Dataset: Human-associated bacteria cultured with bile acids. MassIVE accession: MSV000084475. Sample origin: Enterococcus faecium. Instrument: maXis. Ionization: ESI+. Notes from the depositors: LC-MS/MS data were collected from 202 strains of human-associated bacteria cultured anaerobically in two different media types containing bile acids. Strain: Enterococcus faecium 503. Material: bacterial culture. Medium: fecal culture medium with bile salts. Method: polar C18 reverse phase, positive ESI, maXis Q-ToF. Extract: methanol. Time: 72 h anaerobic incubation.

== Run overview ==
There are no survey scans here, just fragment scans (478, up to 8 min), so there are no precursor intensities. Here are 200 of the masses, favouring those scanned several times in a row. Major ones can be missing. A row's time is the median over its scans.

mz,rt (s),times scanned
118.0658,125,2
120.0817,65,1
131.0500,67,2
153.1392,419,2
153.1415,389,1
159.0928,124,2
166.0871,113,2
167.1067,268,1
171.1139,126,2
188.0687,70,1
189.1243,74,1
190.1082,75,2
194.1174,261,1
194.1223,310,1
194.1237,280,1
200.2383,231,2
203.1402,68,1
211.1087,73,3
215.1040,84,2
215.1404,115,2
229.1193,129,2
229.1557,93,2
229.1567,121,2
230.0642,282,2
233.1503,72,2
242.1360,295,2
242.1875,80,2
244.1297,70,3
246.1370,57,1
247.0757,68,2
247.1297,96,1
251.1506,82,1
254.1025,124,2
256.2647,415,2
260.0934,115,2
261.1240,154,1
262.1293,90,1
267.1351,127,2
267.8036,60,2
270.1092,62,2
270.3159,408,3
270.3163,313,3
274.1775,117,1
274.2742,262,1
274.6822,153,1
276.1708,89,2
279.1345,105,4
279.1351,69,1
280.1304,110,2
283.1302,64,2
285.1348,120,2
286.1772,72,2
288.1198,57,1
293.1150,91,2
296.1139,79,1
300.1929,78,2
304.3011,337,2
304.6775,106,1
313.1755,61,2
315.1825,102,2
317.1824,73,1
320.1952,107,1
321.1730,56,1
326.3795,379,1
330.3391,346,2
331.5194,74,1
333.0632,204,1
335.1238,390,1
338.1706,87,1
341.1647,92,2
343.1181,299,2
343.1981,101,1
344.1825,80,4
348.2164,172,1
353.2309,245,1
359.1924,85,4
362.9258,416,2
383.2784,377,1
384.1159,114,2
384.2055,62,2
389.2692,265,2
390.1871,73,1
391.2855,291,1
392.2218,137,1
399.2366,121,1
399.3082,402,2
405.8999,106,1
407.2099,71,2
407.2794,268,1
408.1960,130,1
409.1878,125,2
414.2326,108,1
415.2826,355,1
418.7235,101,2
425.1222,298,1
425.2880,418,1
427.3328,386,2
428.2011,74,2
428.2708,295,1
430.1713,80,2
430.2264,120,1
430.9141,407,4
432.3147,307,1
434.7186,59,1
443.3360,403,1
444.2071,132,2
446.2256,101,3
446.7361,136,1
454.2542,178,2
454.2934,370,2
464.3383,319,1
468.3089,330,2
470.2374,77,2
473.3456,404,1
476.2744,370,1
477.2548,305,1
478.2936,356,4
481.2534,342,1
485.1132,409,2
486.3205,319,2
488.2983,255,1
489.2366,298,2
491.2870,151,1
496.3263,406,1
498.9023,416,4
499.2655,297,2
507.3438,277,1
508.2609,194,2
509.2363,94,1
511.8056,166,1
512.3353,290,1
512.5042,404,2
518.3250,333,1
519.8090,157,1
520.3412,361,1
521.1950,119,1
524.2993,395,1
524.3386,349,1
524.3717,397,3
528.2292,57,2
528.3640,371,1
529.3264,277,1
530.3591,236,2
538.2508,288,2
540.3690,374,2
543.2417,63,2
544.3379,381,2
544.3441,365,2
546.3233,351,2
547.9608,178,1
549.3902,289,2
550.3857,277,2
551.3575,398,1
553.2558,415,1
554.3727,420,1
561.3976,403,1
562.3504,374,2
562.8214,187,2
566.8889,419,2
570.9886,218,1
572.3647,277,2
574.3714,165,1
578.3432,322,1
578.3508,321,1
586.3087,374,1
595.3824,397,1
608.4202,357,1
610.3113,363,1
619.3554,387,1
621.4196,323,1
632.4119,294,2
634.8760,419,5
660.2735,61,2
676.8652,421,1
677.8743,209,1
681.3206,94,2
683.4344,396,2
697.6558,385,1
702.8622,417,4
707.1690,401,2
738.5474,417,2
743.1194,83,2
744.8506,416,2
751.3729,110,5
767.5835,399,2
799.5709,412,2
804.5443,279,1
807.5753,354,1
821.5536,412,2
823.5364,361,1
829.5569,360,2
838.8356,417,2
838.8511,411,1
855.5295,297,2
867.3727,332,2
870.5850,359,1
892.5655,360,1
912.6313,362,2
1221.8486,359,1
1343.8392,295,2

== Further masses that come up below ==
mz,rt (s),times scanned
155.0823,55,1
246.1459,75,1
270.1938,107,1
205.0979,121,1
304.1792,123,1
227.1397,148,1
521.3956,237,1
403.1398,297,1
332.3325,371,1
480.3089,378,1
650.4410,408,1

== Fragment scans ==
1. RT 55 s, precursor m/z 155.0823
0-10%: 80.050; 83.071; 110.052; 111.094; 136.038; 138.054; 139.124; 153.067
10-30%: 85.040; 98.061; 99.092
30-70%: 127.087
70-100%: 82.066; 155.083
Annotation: [M+H]+ of C7H10N2O2; probably Cyclo-prolylglycine, O=C1NCC(=O)N2CCCC12 or a near isomer. Class: Carboxylic acids and derivatives.
Peak assignments: 155.083 C7H11N2O2+ (precursor); 127.087 C6H11N2O+ (CO lost); 99.092 C5H11N2+ (C2O2 lost); 98.061 C5H8NO+ (C2H3NO lost); 85.040 C3H5N2O+ (C4H6O lost); 82.066 C5H8N+ (C2H3NO2 lost)

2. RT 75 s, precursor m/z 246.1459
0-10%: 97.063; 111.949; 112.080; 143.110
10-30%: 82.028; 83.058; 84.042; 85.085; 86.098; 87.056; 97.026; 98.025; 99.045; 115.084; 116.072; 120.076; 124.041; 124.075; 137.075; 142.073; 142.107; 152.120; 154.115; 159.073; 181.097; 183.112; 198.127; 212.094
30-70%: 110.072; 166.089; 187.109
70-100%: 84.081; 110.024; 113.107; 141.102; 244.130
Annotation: Tentatively Asn-Leu, CC(C)CC(NC(=O)C(N)CC(N)=O)C(=O)O or a related isomer (C10H19N3O4, [M+H]+). Class: Carboxylic acids and derivatives.
Peak assignments: 187.109 C8H15N2O3+ (C2H5NO lost); 141.102 C7H13N2O+ (C3H7NO3 lost); 116.072 C5H10NO2+ (C5H10N2O2 lost); 113.107 C6H13N2+ (C4H7NO4 lost); 110.072 C5H8N3+ (C5H12O4 lost); 110.024 C5H4NO2+; 99.045 C5H7O2+ (C5H13N3O2 lost); 98.025 C4H4NO2+ (C6H16N2O2 lost); 87.056 C3H7N2O+ (C7H13NO3 lost); 86.098 C5H12N+ (C5H8N2O4 lost); 84.081 C5H10N+ (C5H10N2O4 lost)
Possible structures for C10H19N3O4 [M+H]+ (probability): Asn-Leu, CC(C)CC(NC(=O)C(N)CC(N)=O)C(=O)O (0.41); Asparaginyl-Isoleucine, CCC(C)C(NC(=O)C(N)CC(N)=O)C(=O)O (0.03); something else (0.56)

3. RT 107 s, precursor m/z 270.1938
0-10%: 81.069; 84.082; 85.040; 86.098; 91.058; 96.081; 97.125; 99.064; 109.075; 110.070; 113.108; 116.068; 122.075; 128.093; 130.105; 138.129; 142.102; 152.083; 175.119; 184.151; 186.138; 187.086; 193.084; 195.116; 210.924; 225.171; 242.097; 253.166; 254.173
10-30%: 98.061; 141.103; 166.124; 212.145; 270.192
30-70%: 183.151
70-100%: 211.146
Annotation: Tentatively cyclo(L-Leu-Arg), CC(C)CC1NC(=O)C(CCCNC(=N)N)NC1=O or a related isomer (C12H23N5O2, [M+H]+). Class: Carboxylic acids and derivatives.
Peak assignments: 270.192 C12H24N5O2+ (precursor); 253.166 C12H21N4O2+ (NH3 lost); 211.146 C11H19N2O2+ (CH5N3 lost); 183.151 C10H19N2O+ (C2H5N3O lost); 166.124 C10H16NO+ (C2H8N4O lost); 141.103 C7H13N2O+ (C5H11N3O lost); 138.129 C9H16N+ (C3H8N4O2 lost); 98.061 C5H8NO+ (C7H16N4O lost); 86.098 C5H12N+ (C7H12N4O2 lost)

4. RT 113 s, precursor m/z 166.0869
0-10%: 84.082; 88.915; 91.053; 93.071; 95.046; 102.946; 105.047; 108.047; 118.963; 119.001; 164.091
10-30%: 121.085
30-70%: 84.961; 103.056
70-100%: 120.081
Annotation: Likely Phenylalanine, NC(Cc1ccccc1)C(=O)O (C9H11NO2, [M+H]+). Class: Carboxylic acids and derivatives. This scan alone may not settle the call.
Peak assignments: 120.081 C8H10N+ phenylalanine immonium; 103.056 C8H7+ (CH5NO2 lost); 93.071 C7H9+ (C2H3NO2 lost); 84.082 C5H10N+ (C4H2O2 lost)
Possible structures for C9H11NO2 [M+H]+ (probability): Phenylalanine, NC(Cc1ccccc1)C(=O)O (0.83); something else (0.17)

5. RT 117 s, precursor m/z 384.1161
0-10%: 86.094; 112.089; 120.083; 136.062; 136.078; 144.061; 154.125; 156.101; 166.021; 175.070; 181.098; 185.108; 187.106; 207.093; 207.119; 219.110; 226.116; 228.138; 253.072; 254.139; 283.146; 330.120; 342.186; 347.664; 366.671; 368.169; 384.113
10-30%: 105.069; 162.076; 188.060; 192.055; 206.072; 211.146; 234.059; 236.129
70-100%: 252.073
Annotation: Likely S-N6-succinyladenosine, O=C(O)CC(Nc1ncnc2c1ncn2C1OC(CO)C(O)C1O)C(=O)O (C14H17N5O8, [M+H]+). Class: Purine nucleosides.
Peak assignments: 384.113 C14H18N5O8+ (precursor); 234.059 C6H10N4O6+•; 206.072 C13H8N3+; 192.055 C9H8N2O3+•; 188.060 C10H8N2O2+•; 185.108 C12H13N2+ (C2H5N3O8 lost); 181.098 C9H13N2O2+
Possible structures for C14H17N5O8 [M+H]+ (probability): S-N6-succinyladenosine, O=C(O)CC(Nc1ncnc2c1ncn2C1OC(CO)C(O)C1O)C(=O)O (0.78); something else (0.22)

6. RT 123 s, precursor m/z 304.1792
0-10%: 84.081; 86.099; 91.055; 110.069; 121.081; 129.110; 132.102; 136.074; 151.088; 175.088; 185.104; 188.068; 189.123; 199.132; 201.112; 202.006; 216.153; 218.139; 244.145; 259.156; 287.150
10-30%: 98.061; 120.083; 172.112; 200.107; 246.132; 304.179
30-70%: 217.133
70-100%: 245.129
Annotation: [M+H]+ of C15H21N5O2; probably N=C(N)NCCCC1NC(=O)C(Cc2ccccc2)NC1=O or a near isomer. Class: Carboxylic acids and derivatives.
Peak assignments: 304.179 C15H22N5O2+ (precursor); 245.129 C14H17N2O2+ (CH5N3 lost); 244.145 C14H18N3O+ (CH4N2O lost); 217.133 C11H15N5+•; 200.107 C13H14NO+ (C2H8N4O lost); 175.088 C10H11N2O+ (C5H11N3O lost); 172.112 C12H14N+ (C3H8N4O2 lost); 120.083 C8H10N+ (C7H12N4O2 lost); 98.061 C5H8NO+; 91.055 C7H7+

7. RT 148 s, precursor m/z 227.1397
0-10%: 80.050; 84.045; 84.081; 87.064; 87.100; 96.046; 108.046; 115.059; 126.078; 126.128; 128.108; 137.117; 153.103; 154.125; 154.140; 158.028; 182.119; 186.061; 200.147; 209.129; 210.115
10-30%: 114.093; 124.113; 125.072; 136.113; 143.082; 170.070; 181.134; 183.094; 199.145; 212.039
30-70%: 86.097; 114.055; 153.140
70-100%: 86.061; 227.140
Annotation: C11H18N2O3, [M+H]+: cyclo(L-Leu-L-4-Hyp) or an isomer (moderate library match). CC(C)CC1NC(=O)C2CC(O)CN2C1=O. Compound class: Organic acids and derivatives / Carboxylic acids and derivatives.
Peak assignments: 227.140 C11H19N2O3+ (precursor); 199.145 C10H19N2O2+ (CO lost); 182.119 C10H16NO2+ (CH3NO lost); 181.134 C10H17N2O+ (CH2O2 lost); 170.070 C7H10N2O3+•; 153.140 C9H17N2+ (C2H2O3 lost); 143.082 C6H11N2O2+ (C5H8O lost); 136.113 C9H14N+ (C2H5NO3 lost); 124.113 C8H14N+ (C3H5NO3 lost); 114.055 C5H8NO2+ (C6H11NO lost); 86.097 C5H12N+ (C6H7NO3 lost); 86.061 C4H8NO+ (C7H11NO2 lost); 80.050 C5H6N+ (C6H13NO3 lost)

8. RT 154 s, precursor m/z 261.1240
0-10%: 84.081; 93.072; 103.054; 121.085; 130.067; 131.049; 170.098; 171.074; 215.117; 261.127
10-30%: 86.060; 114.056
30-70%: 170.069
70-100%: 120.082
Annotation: Formula C14H16N2O3, ion [M+H]+. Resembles cyclo(Phe-4-Hyp) (O=C1NC(Cc2ccccc2)C(=O)N2CC(O)CC12) but not peak for peak; possibly an isomer.
Peak assignments: 261.127 C14H17N2O3+ (precursor); 170.069 C7H10N2O3+•; 120.082 C8H10N+ (C6H7NO3 lost); 114.056 C5H8NO2+ (C9H9NO lost); 103.054 C8H7+ (C6H10N2O3 lost)

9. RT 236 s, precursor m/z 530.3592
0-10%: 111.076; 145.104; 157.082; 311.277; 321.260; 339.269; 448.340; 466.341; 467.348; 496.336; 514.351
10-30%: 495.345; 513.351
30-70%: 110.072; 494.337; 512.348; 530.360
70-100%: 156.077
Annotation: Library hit: His-DCA; C30H47N3O5; [M+H]+; C1(O)CC2C(CCC3CC(O)CCC32C)C2CCC(C(C)CCC(=O)NC(Cc3c[nH]cn3)C(=O)O)C12C. The spectrum does not separate it from His-HDCA (CC(CCC(=O)NC(Cc1c[nH]cn1)C(=O)O)C1CCC2C3CC(O)C4CC(O)CCC4(C)C3CCC12C).
Peak assignments: 530.360 C30H48N3O5+ (precursor); 512.348 C30H46N3O4+ (H2O lost); 339.269 C24H35O+ (C6H13N3O4 lost); 321.260 C24H33+; 156.077 C6H10N3O2+; 110.072 C5H8N3+

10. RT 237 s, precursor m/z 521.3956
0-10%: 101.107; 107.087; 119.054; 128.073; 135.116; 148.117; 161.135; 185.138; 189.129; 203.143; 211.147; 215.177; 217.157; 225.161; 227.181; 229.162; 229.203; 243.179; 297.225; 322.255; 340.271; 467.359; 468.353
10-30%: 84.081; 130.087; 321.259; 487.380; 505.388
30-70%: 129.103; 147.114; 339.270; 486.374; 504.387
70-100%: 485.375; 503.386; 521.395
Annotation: Lys-DCA, C30H52N2O5, [M+H]+, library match (level 2). SMILES CC(CCC(=O)NC(CCCCN)C(=O)O)C1CCC2C3CCC4CC(O)CCC4(C)C3CC(O)C12C Ambiguous: Lys-CDCA (CC(CCC(=O)NC(CCCCN)C(=O)O)C1CCC2C3C(O)CC4CC(O)CCC4(C)C3CCC12C) fits too.
Peak assignments: 521.395 C30H53N2O5+ (precursor); 503.386 C30H51N2O4+ (H2O lost); 485.375 C30H49N2O3+ (2 H2O lost); 227.181 C17H23+; 225.161 C12H21N2O2+; 215.177 C11H23N2O2+; 147.114 C6H15N2O2+; 130.087 C6H12NO2+; 129.103 C6H13N2O+; 107.087 C8H11+; 84.081 C5H10N+

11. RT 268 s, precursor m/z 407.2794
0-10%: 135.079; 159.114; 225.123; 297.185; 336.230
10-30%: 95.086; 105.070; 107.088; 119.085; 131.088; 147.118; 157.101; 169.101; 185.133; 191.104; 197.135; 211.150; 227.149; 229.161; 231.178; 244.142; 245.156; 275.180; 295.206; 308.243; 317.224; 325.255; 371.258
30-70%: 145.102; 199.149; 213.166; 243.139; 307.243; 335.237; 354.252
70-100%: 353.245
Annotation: Likely 3-alpha-7-beta-12-keto, CC(CCC(=O)O)C1CCC2C3C(O)CC4CC(O)CCC4(C)C3CC(=O)C12C (C24H38O5, [M+H]+). Class: Steroids and steroid derivatives.
Peak assignments: 371.258 C24H35O3+ (2 H2O lost); 335.237 C24H31O+; 325.255 C23H33O+; 307.243 C23H31+; 295.206 C21H27O+; 275.180 C21H23+; 245.156 C16H21O2+ (C8H18O3 lost); 229.161 C16H21O+ (C8H18O4 lost); 213.166 C16H21+ (C8H18O5 lost); 211.150 C16H19+; 199.149 C15H19+; 197.135 C15H17+; 185.133 C14H17+; 147.118 C11H15+; 145.102 C11H13+; 105.070 C8H9+; 95.086 C7H11+
Possible structures for C24H38O5 [M+H]+ (probability): 3-alpha-7-beta-12-keto, CC(CCC(=O)O)C1CCC2C3C(O)CC4CC(O)CCC4(C)C3CC(=O)C12C (0.78); CC(CCC(=O)O)C1CC(=O)C2C3CCC4CC(O)CCC4(C)C3CC(O)C12C (0.03); something else (0.19)

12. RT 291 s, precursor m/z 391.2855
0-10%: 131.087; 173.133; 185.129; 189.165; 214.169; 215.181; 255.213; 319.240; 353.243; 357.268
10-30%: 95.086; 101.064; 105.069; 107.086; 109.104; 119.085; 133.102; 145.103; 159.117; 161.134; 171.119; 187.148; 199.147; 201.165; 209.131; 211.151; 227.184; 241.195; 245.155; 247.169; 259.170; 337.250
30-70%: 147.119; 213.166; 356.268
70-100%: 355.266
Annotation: [M+H-H2O]+ of cholic acid (C24H40O5); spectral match. CC(CCC(=O)O)C1CCC2C3C(O)CC4CC(O)CCC4(C)C3CC(O)C12C The spectrum does not separate it from CC(CCC(=O)O)C1CCC2(O)C3C(O)CC4CC(O)CCC4(C)C3CCC12C. (Lipids and lipid-like molecules / Steroids and steroid derivatives).
Peak assignments: 355.266 C24H35O2+ (2 H2O lost); 259.170 C17H23O2+ (C7H16O2 lost); 255.213 C19H27+ (C5H12O4 lost); 245.155 C16H21O2+ (C8H18O2 lost); 241.195 C18H25+ (C6H14O4 lost); 215.181 C16H23+ (C8H16O4 lost); 213.166 C16H21+ (C8H18O4 lost); 211.151 C16H19+; 201.165 C15H21+ (C9H18O4 lost); 189.165 C14H21+; 173.133 C13H17+; 171.119 C13H15+; 161.134 C12H17+; 159.117 C12H15+; 145.103 C11H13+; 133.102 C10H13+; 131.087 C10H11+; 119.085 C9H11+; 107.086 C8H11+; 95.086 C7H11+

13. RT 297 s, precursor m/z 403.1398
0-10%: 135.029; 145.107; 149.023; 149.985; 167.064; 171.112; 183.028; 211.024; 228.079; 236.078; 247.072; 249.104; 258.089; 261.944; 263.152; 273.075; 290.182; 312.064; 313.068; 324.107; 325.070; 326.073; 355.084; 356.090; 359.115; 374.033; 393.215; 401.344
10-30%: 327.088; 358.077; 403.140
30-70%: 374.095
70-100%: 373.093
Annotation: Tentatively Nobiletin, COc1ccc(-c2cc(=O)c3c(OC)c(OC)c(OC)c(OC)c3o2)cc1OC or a related isomer (C21H22O8, [M+H]+). Class: Flavonoids.
Peak assignments: 403.140 C21H23O8+ (precursor); 373.093 C19H17O8+ (C2H6 lost); 359.115 C19H19O7+ (C2H4O lost); 355.084 C19H15O7+; 327.088 C18H15O6+ (C3H8O2 lost); 211.024 C9H7O6+ (C12H16O2 lost); 135.029 C4H7O5+
Possible structures for C21H22O8 [M+H]+ (probability): Nobiletin, COc1ccc(-c2cc(=O)c3c(OC)c(OC)c(OC)c(OC)c3o2)cc1OC (0.09); COc1ccc(OC)c(-c2cc(=O)c3c(OC)c(OC)c(OC)c(OC)c3o2)c1 (0.07); something else (0.84)

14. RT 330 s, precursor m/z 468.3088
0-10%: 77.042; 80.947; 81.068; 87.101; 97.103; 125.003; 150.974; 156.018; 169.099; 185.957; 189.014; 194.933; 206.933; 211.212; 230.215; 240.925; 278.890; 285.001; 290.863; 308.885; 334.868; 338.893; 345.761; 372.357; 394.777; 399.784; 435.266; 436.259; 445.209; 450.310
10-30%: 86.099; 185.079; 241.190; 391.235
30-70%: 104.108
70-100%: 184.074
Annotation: Fragments are those of a lysophosphatidylcholine. Mass fits LPC 14:0, C22H46NO7P, as [M+H]+.
Peak assignments: 184.074 C5H15NO4P+; 169.099 C6H18O3P+; 104.108 C5H14NO+

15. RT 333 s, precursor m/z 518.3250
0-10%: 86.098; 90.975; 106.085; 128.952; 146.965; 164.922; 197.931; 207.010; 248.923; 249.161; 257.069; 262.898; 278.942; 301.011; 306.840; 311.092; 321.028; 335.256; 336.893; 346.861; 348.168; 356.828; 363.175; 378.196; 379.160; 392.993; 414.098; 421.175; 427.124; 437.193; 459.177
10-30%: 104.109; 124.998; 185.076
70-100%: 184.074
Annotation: A weak lead: LPC 18:3, C26H48NO7P, [M+H]+. This scan alone may not settle the call.
Peak assignments: 184.074 C5H15NO4P+

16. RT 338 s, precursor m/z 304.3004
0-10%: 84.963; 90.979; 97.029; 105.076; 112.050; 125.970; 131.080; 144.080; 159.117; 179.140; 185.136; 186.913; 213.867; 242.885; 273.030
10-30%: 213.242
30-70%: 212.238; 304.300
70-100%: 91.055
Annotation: [M]+ of C21H38N; probably Benzododecinium, CCCCCCCCCCCC[N+](C)(C)Cc1ccccc1 or a near isomer. This scan alone may not settle the call.
Peak assignments: 304.300 C21H38N+ (precursor); 212.238 C14H30N+ (C7H8 lost); 91.055 C7H7+

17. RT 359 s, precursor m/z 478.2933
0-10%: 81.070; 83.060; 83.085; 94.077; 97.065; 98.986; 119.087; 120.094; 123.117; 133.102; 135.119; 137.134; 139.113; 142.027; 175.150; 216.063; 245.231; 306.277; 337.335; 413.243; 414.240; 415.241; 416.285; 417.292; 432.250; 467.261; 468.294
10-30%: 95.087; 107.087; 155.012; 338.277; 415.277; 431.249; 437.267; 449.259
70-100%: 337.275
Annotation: LPE 18:2, C23H44NO7P, [M+H]+; lysophosphatidylethanolamine by its class-specific fragments.
Peak assignments: 437.267 C21H42O7P+ (C2H3N lost); 414.240 C21H37NO5P+; 337.275 C21H37O3+ (C2H8NO4P lost); 142.027 C2H9NO4P+; 137.134 C10H17+; 133.102 C10H13+; 119.087 C9H11+; 95.087 C7H11+; 83.085 C6H11+; 81.070 C6H9+

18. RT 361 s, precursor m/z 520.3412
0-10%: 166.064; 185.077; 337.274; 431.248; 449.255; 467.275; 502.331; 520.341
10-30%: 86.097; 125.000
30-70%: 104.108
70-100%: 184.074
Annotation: [M+H]+ of LPC 18:2, C26H50NO7P (rule-based lipid annotation). Double-bond position and branching are not determined.
Peak assignments: 520.341 C26H51NO7P+ (precursor); 184.074 C5H15NO4P+; 125.000 C2H6O4P+; 104.108 C5H14NO+; 86.097 C5H12N+

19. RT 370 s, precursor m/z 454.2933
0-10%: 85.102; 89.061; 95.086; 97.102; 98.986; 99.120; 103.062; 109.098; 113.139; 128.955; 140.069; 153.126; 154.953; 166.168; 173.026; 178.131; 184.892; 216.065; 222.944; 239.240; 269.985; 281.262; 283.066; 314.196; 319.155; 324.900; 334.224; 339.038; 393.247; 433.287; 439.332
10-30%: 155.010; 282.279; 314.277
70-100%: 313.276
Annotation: Lipid: LPE 16:0 (C21H44NO7P, [M+H]+). Branching and the place of the chain on the backbone are not determined.
Peak assignments: 313.276 C19H37O3+ (C2H8NO4P lost); 155.010 C3H8O5P+; 97.102 C7H13+; 85.102 C6H13+

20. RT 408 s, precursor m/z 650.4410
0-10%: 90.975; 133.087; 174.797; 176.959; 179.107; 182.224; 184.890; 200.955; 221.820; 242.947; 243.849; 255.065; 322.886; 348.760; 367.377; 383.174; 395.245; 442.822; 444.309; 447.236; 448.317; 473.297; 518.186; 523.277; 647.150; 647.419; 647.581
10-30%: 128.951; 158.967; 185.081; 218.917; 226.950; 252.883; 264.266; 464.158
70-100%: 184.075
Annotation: Likely the lipid PC 25:1;O (C33H64NO9P, [M+H]+).

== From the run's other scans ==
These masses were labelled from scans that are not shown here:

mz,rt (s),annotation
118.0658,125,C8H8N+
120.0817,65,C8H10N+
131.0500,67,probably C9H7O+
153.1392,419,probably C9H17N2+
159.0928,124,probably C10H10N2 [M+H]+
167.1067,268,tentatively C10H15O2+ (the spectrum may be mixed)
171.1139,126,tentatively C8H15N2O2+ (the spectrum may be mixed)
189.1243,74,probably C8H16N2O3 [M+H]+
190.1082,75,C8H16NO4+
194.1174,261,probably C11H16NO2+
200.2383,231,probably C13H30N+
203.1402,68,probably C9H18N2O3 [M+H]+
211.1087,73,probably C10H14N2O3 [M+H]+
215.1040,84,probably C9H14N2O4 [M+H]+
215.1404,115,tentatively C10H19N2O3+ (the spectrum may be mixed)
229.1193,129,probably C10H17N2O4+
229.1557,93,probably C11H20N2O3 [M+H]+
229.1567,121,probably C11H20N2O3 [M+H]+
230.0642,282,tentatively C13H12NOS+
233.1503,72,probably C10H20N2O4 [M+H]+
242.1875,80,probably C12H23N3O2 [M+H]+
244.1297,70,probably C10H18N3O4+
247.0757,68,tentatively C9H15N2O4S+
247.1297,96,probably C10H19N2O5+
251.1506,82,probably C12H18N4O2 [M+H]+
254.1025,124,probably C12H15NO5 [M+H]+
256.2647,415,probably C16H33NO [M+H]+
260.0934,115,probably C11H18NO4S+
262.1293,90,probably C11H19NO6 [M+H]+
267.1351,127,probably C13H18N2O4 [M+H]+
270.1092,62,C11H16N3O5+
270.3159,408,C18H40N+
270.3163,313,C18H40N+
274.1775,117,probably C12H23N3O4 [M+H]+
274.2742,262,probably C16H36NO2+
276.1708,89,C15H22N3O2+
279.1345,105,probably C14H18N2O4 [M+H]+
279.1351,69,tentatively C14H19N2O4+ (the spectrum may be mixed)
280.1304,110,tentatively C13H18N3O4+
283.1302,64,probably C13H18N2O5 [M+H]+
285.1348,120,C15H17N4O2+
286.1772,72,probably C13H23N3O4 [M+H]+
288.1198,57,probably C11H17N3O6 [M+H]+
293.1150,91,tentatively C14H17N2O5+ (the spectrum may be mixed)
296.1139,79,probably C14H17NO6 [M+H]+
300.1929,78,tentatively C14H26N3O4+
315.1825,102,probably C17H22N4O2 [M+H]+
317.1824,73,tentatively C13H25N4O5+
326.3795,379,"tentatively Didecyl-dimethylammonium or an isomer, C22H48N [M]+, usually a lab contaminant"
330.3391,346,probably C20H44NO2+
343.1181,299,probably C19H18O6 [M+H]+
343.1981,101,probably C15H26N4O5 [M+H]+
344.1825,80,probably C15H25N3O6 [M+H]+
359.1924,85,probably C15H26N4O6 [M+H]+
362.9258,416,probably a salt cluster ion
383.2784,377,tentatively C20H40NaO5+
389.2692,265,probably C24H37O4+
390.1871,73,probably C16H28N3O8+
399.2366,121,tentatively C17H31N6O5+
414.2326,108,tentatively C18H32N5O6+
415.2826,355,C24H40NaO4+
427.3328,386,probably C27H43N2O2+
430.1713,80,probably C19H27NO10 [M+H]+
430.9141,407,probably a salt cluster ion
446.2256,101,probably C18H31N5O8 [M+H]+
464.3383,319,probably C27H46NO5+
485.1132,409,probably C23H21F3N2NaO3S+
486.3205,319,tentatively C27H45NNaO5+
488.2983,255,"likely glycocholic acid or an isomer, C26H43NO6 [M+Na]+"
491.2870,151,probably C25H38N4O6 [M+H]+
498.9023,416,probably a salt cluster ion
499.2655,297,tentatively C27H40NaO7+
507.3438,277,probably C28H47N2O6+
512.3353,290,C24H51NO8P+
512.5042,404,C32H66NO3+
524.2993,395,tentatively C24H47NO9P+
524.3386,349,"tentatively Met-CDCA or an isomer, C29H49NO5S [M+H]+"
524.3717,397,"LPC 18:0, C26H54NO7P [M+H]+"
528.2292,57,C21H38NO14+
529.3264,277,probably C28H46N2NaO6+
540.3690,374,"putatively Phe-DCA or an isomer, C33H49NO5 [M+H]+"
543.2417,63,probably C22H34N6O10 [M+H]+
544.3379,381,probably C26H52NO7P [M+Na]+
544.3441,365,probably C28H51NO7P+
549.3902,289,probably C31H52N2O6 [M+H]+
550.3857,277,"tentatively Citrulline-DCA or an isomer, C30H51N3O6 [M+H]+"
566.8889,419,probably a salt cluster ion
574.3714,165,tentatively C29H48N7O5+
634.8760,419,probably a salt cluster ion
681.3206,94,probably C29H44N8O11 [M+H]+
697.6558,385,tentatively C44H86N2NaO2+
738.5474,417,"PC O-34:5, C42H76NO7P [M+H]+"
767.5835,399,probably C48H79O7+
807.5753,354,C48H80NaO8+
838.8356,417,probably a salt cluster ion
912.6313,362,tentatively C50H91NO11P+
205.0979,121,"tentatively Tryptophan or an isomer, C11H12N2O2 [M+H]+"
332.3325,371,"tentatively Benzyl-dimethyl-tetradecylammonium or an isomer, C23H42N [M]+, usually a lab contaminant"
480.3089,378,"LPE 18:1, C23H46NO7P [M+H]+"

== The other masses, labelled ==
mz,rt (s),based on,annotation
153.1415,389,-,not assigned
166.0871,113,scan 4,"likely Phenylalanine, C9H11NO2 [M+H]+"
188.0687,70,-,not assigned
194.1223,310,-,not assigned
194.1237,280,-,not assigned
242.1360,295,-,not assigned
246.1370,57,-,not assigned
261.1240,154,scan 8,"tentatively cyclo(Phe-4-Hyp) or an isomer, C14H16N2O3 [M+H]+"
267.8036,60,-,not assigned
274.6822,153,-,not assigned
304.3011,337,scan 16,"likely Benzododecinium or an isomer, C21H38N [M]+, usually a lab contaminant"
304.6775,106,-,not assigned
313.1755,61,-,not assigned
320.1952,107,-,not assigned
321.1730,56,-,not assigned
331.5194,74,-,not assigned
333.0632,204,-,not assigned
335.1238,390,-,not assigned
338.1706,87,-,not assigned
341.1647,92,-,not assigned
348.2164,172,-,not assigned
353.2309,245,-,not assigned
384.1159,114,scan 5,"likely S-N6-succinyladenosine, C14H17N5O8 [M+H]+"
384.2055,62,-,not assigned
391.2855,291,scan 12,"putatively cholic acid or an isomer, C24H40O5 [M+H-H2O]+"
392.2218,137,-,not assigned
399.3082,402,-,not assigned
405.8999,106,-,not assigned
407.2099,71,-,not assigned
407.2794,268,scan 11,"likely 3-alpha-7-beta-12-keto, C24H38O5 [M+H]+"
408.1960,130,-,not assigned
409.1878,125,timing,probably [2M+H]+ of the molecule that gives 205.0979 (tentatively Tryptophan or an isomer)
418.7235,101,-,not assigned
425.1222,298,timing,probably [M+Na]+ of the molecule that gives 403.1398 (tentatively Nobiletin or an isomer)
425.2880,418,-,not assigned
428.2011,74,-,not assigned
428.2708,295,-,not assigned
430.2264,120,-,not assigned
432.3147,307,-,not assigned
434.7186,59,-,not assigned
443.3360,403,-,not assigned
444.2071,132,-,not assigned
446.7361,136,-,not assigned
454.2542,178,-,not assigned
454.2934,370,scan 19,"LPE 16:0, C21H44NO7P [M+H]+"
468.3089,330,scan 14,"LPC 14:0, C22H46NO7P [M+H]+"
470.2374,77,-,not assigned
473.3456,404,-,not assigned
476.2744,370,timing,probably [M+Na]+ of the molecule that gives 454.2934 (LPE 16:0)
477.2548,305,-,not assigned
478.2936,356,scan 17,"LPE 18:2, C23H44NO7P [M+H]+"
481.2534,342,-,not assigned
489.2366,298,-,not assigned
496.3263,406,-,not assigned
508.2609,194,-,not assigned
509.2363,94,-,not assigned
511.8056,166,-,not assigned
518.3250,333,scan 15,"tentatively LPC 18:3, C26H48NO7P [M+H]+"
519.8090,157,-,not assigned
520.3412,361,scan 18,"LPC 18:2, C26H50NO7P [M+H]+"
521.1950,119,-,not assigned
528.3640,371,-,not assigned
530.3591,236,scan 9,"putatively His-DCA or an isomer, C30H47N3O5 [M+H]+"
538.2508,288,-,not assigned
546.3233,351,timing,probably [M+Na]+ of the molecule that gives 524.3386 (tentatively Met-CDCA or an isomer)
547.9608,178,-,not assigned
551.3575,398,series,"likely an ethoxylated polymer, one of a series with steps of C2H4O"
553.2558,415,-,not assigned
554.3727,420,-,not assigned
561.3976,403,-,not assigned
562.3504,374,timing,probably [M+Na]+ of the molecule that gives 540.3690 (putatively Phe-DCA or an isomer)
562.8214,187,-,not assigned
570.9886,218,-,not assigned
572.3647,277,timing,probably [M+Na]+ of the molecule that gives 550.3857 (tentatively Citrulline-DCA or an isomer)
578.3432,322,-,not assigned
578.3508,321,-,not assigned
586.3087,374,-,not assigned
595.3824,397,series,"likely an ethoxylated polymer, one of a series with steps of C2H4O"
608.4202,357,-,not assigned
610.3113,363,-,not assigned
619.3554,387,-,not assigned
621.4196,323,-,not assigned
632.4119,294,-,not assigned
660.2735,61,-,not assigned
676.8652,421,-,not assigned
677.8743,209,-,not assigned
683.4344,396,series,"likely an ethoxylated polymer, one of a series with steps of C2H4O"
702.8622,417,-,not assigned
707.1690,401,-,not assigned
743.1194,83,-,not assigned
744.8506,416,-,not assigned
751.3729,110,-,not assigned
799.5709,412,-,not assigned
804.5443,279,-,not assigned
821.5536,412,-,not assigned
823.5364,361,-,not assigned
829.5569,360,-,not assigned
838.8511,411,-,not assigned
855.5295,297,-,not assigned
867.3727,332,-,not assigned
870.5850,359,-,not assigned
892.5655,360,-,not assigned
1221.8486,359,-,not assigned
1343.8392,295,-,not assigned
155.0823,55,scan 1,"likely Cyclo-prolylglycine or an isomer, C7H10N2O2 [M+H]+"
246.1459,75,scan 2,"tentatively Asn-Leu or an isomer, C10H19N3O4 [M+H]+"
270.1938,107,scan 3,"tentatively cyclo(L-Leu-Arg) or an isomer, C12H23N5O2 [M+H]+"
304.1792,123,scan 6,"likely N=C(N)NCCCC1NC(=O)C(Cc2ccccc2)NC1=O or an isomer, C15H21N5O2 [M+H]+"
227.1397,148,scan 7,"tentatively cyclo(L-Leu-L-4-Hyp) or an isomer, C11H18N2O3 [M+H]+"
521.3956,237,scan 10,"putatively Lys-DCA or an isomer, C30H52N2O5 [M+H]+"
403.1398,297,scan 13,"tentatively Nobiletin or an isomer, C21H22O8 [M+H]+"
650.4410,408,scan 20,"likely PC 25:1;O, C33H64NO9P [M+H]+"

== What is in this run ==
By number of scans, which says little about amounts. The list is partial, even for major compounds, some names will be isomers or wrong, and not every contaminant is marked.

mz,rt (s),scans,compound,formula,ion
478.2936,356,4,LPE 18:2,C23H44NO7P,[M+H]+
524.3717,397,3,LPC 18:0,C26H54NO7P,[M+H]+
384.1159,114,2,likely S-N6-succinyladenosine,C14H17N5O8,[M+H]+
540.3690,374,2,putatively Phe-DCA or an isomer,C33H49NO5,[M+H]+
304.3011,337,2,"likely Benzododecinium or an isomer, usually a lab contaminant",C21H38N,[M]+
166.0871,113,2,likely Phenylalanine,C9H11NO2,[M+H]+
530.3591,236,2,putatively His-DCA or an isomer,C30H47N3O5,[M+H]+
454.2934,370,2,LPE 16:0,C21H44NO7P,[M+H]+
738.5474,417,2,PC O-34:5,C42H76NO7P,[M+H]+
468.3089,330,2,LPC 14:0,C22H46NO7P,[M+H]+
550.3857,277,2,tentatively Citrulline-DCA or an isomer,C30H51N3O6,[M+H]+
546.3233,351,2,tentatively Met-CDCA or an isomer,C29H49NO5S,probably [M+Na]+
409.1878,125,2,tentatively Tryptophan or an isomer,C11H12N2O2,probably [2M+H]+
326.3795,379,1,"tentatively Didecyl-dimethylammonium or an isomer, usually a lab contaminant",C22H48N,[M]+
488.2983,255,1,likely glycocholic acid or an isomer,C26H43NO6,[M+Na]+
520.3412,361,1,LPC 18:2,C26H50NO7P,[M+H]+
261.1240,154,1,tentatively cyclo(Phe-4-Hyp) or an isomer,C14H16N2O3,[M+H]+
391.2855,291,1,putatively cholic acid or an isomer,C24H40O5,[M+H-H2O]+
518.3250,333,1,tentatively LPC 18:3,C26H48NO7P,[M+H]+
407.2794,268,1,likely 3-alpha-7-beta-12-keto,C24H38O5,[M+H]+
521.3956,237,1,putatively Lys-DCA or an isomer,C30H52N2O5,[M+H]+
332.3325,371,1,"tentatively Benzyl-dimethyl-tetradecylammonium or an isomer, usually a lab contaminant",C23H42N,[M]+
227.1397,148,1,tentatively cyclo(L-Leu-L-4-Hyp) or an isomer,C11H18N2O3,[M+H]+
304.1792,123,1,likely N=C(N)NCCCC1NC(=O)C(Cc2ccccc2)NC1=O or an isomer,C15H21N5O2,[M+H]+
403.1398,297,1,tentatively Nobiletin or an isomer,C21H22O8,[M+H]+
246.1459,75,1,tentatively Asn-Leu or an isomer,C10H19N3O4,[M+H]+
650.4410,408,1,likely PC 25:1;O,C33H64NO9P,[M+H]+
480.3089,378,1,LPE 18:1,C23H46NO7P,[M+H]+
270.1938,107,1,tentatively cyclo(L-Leu-Arg) or an isomer,C12H23N5O2,[M+H]+
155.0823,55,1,likely Cyclo-prolylglycine or an isomer,C7H10N2O2,[M+H]+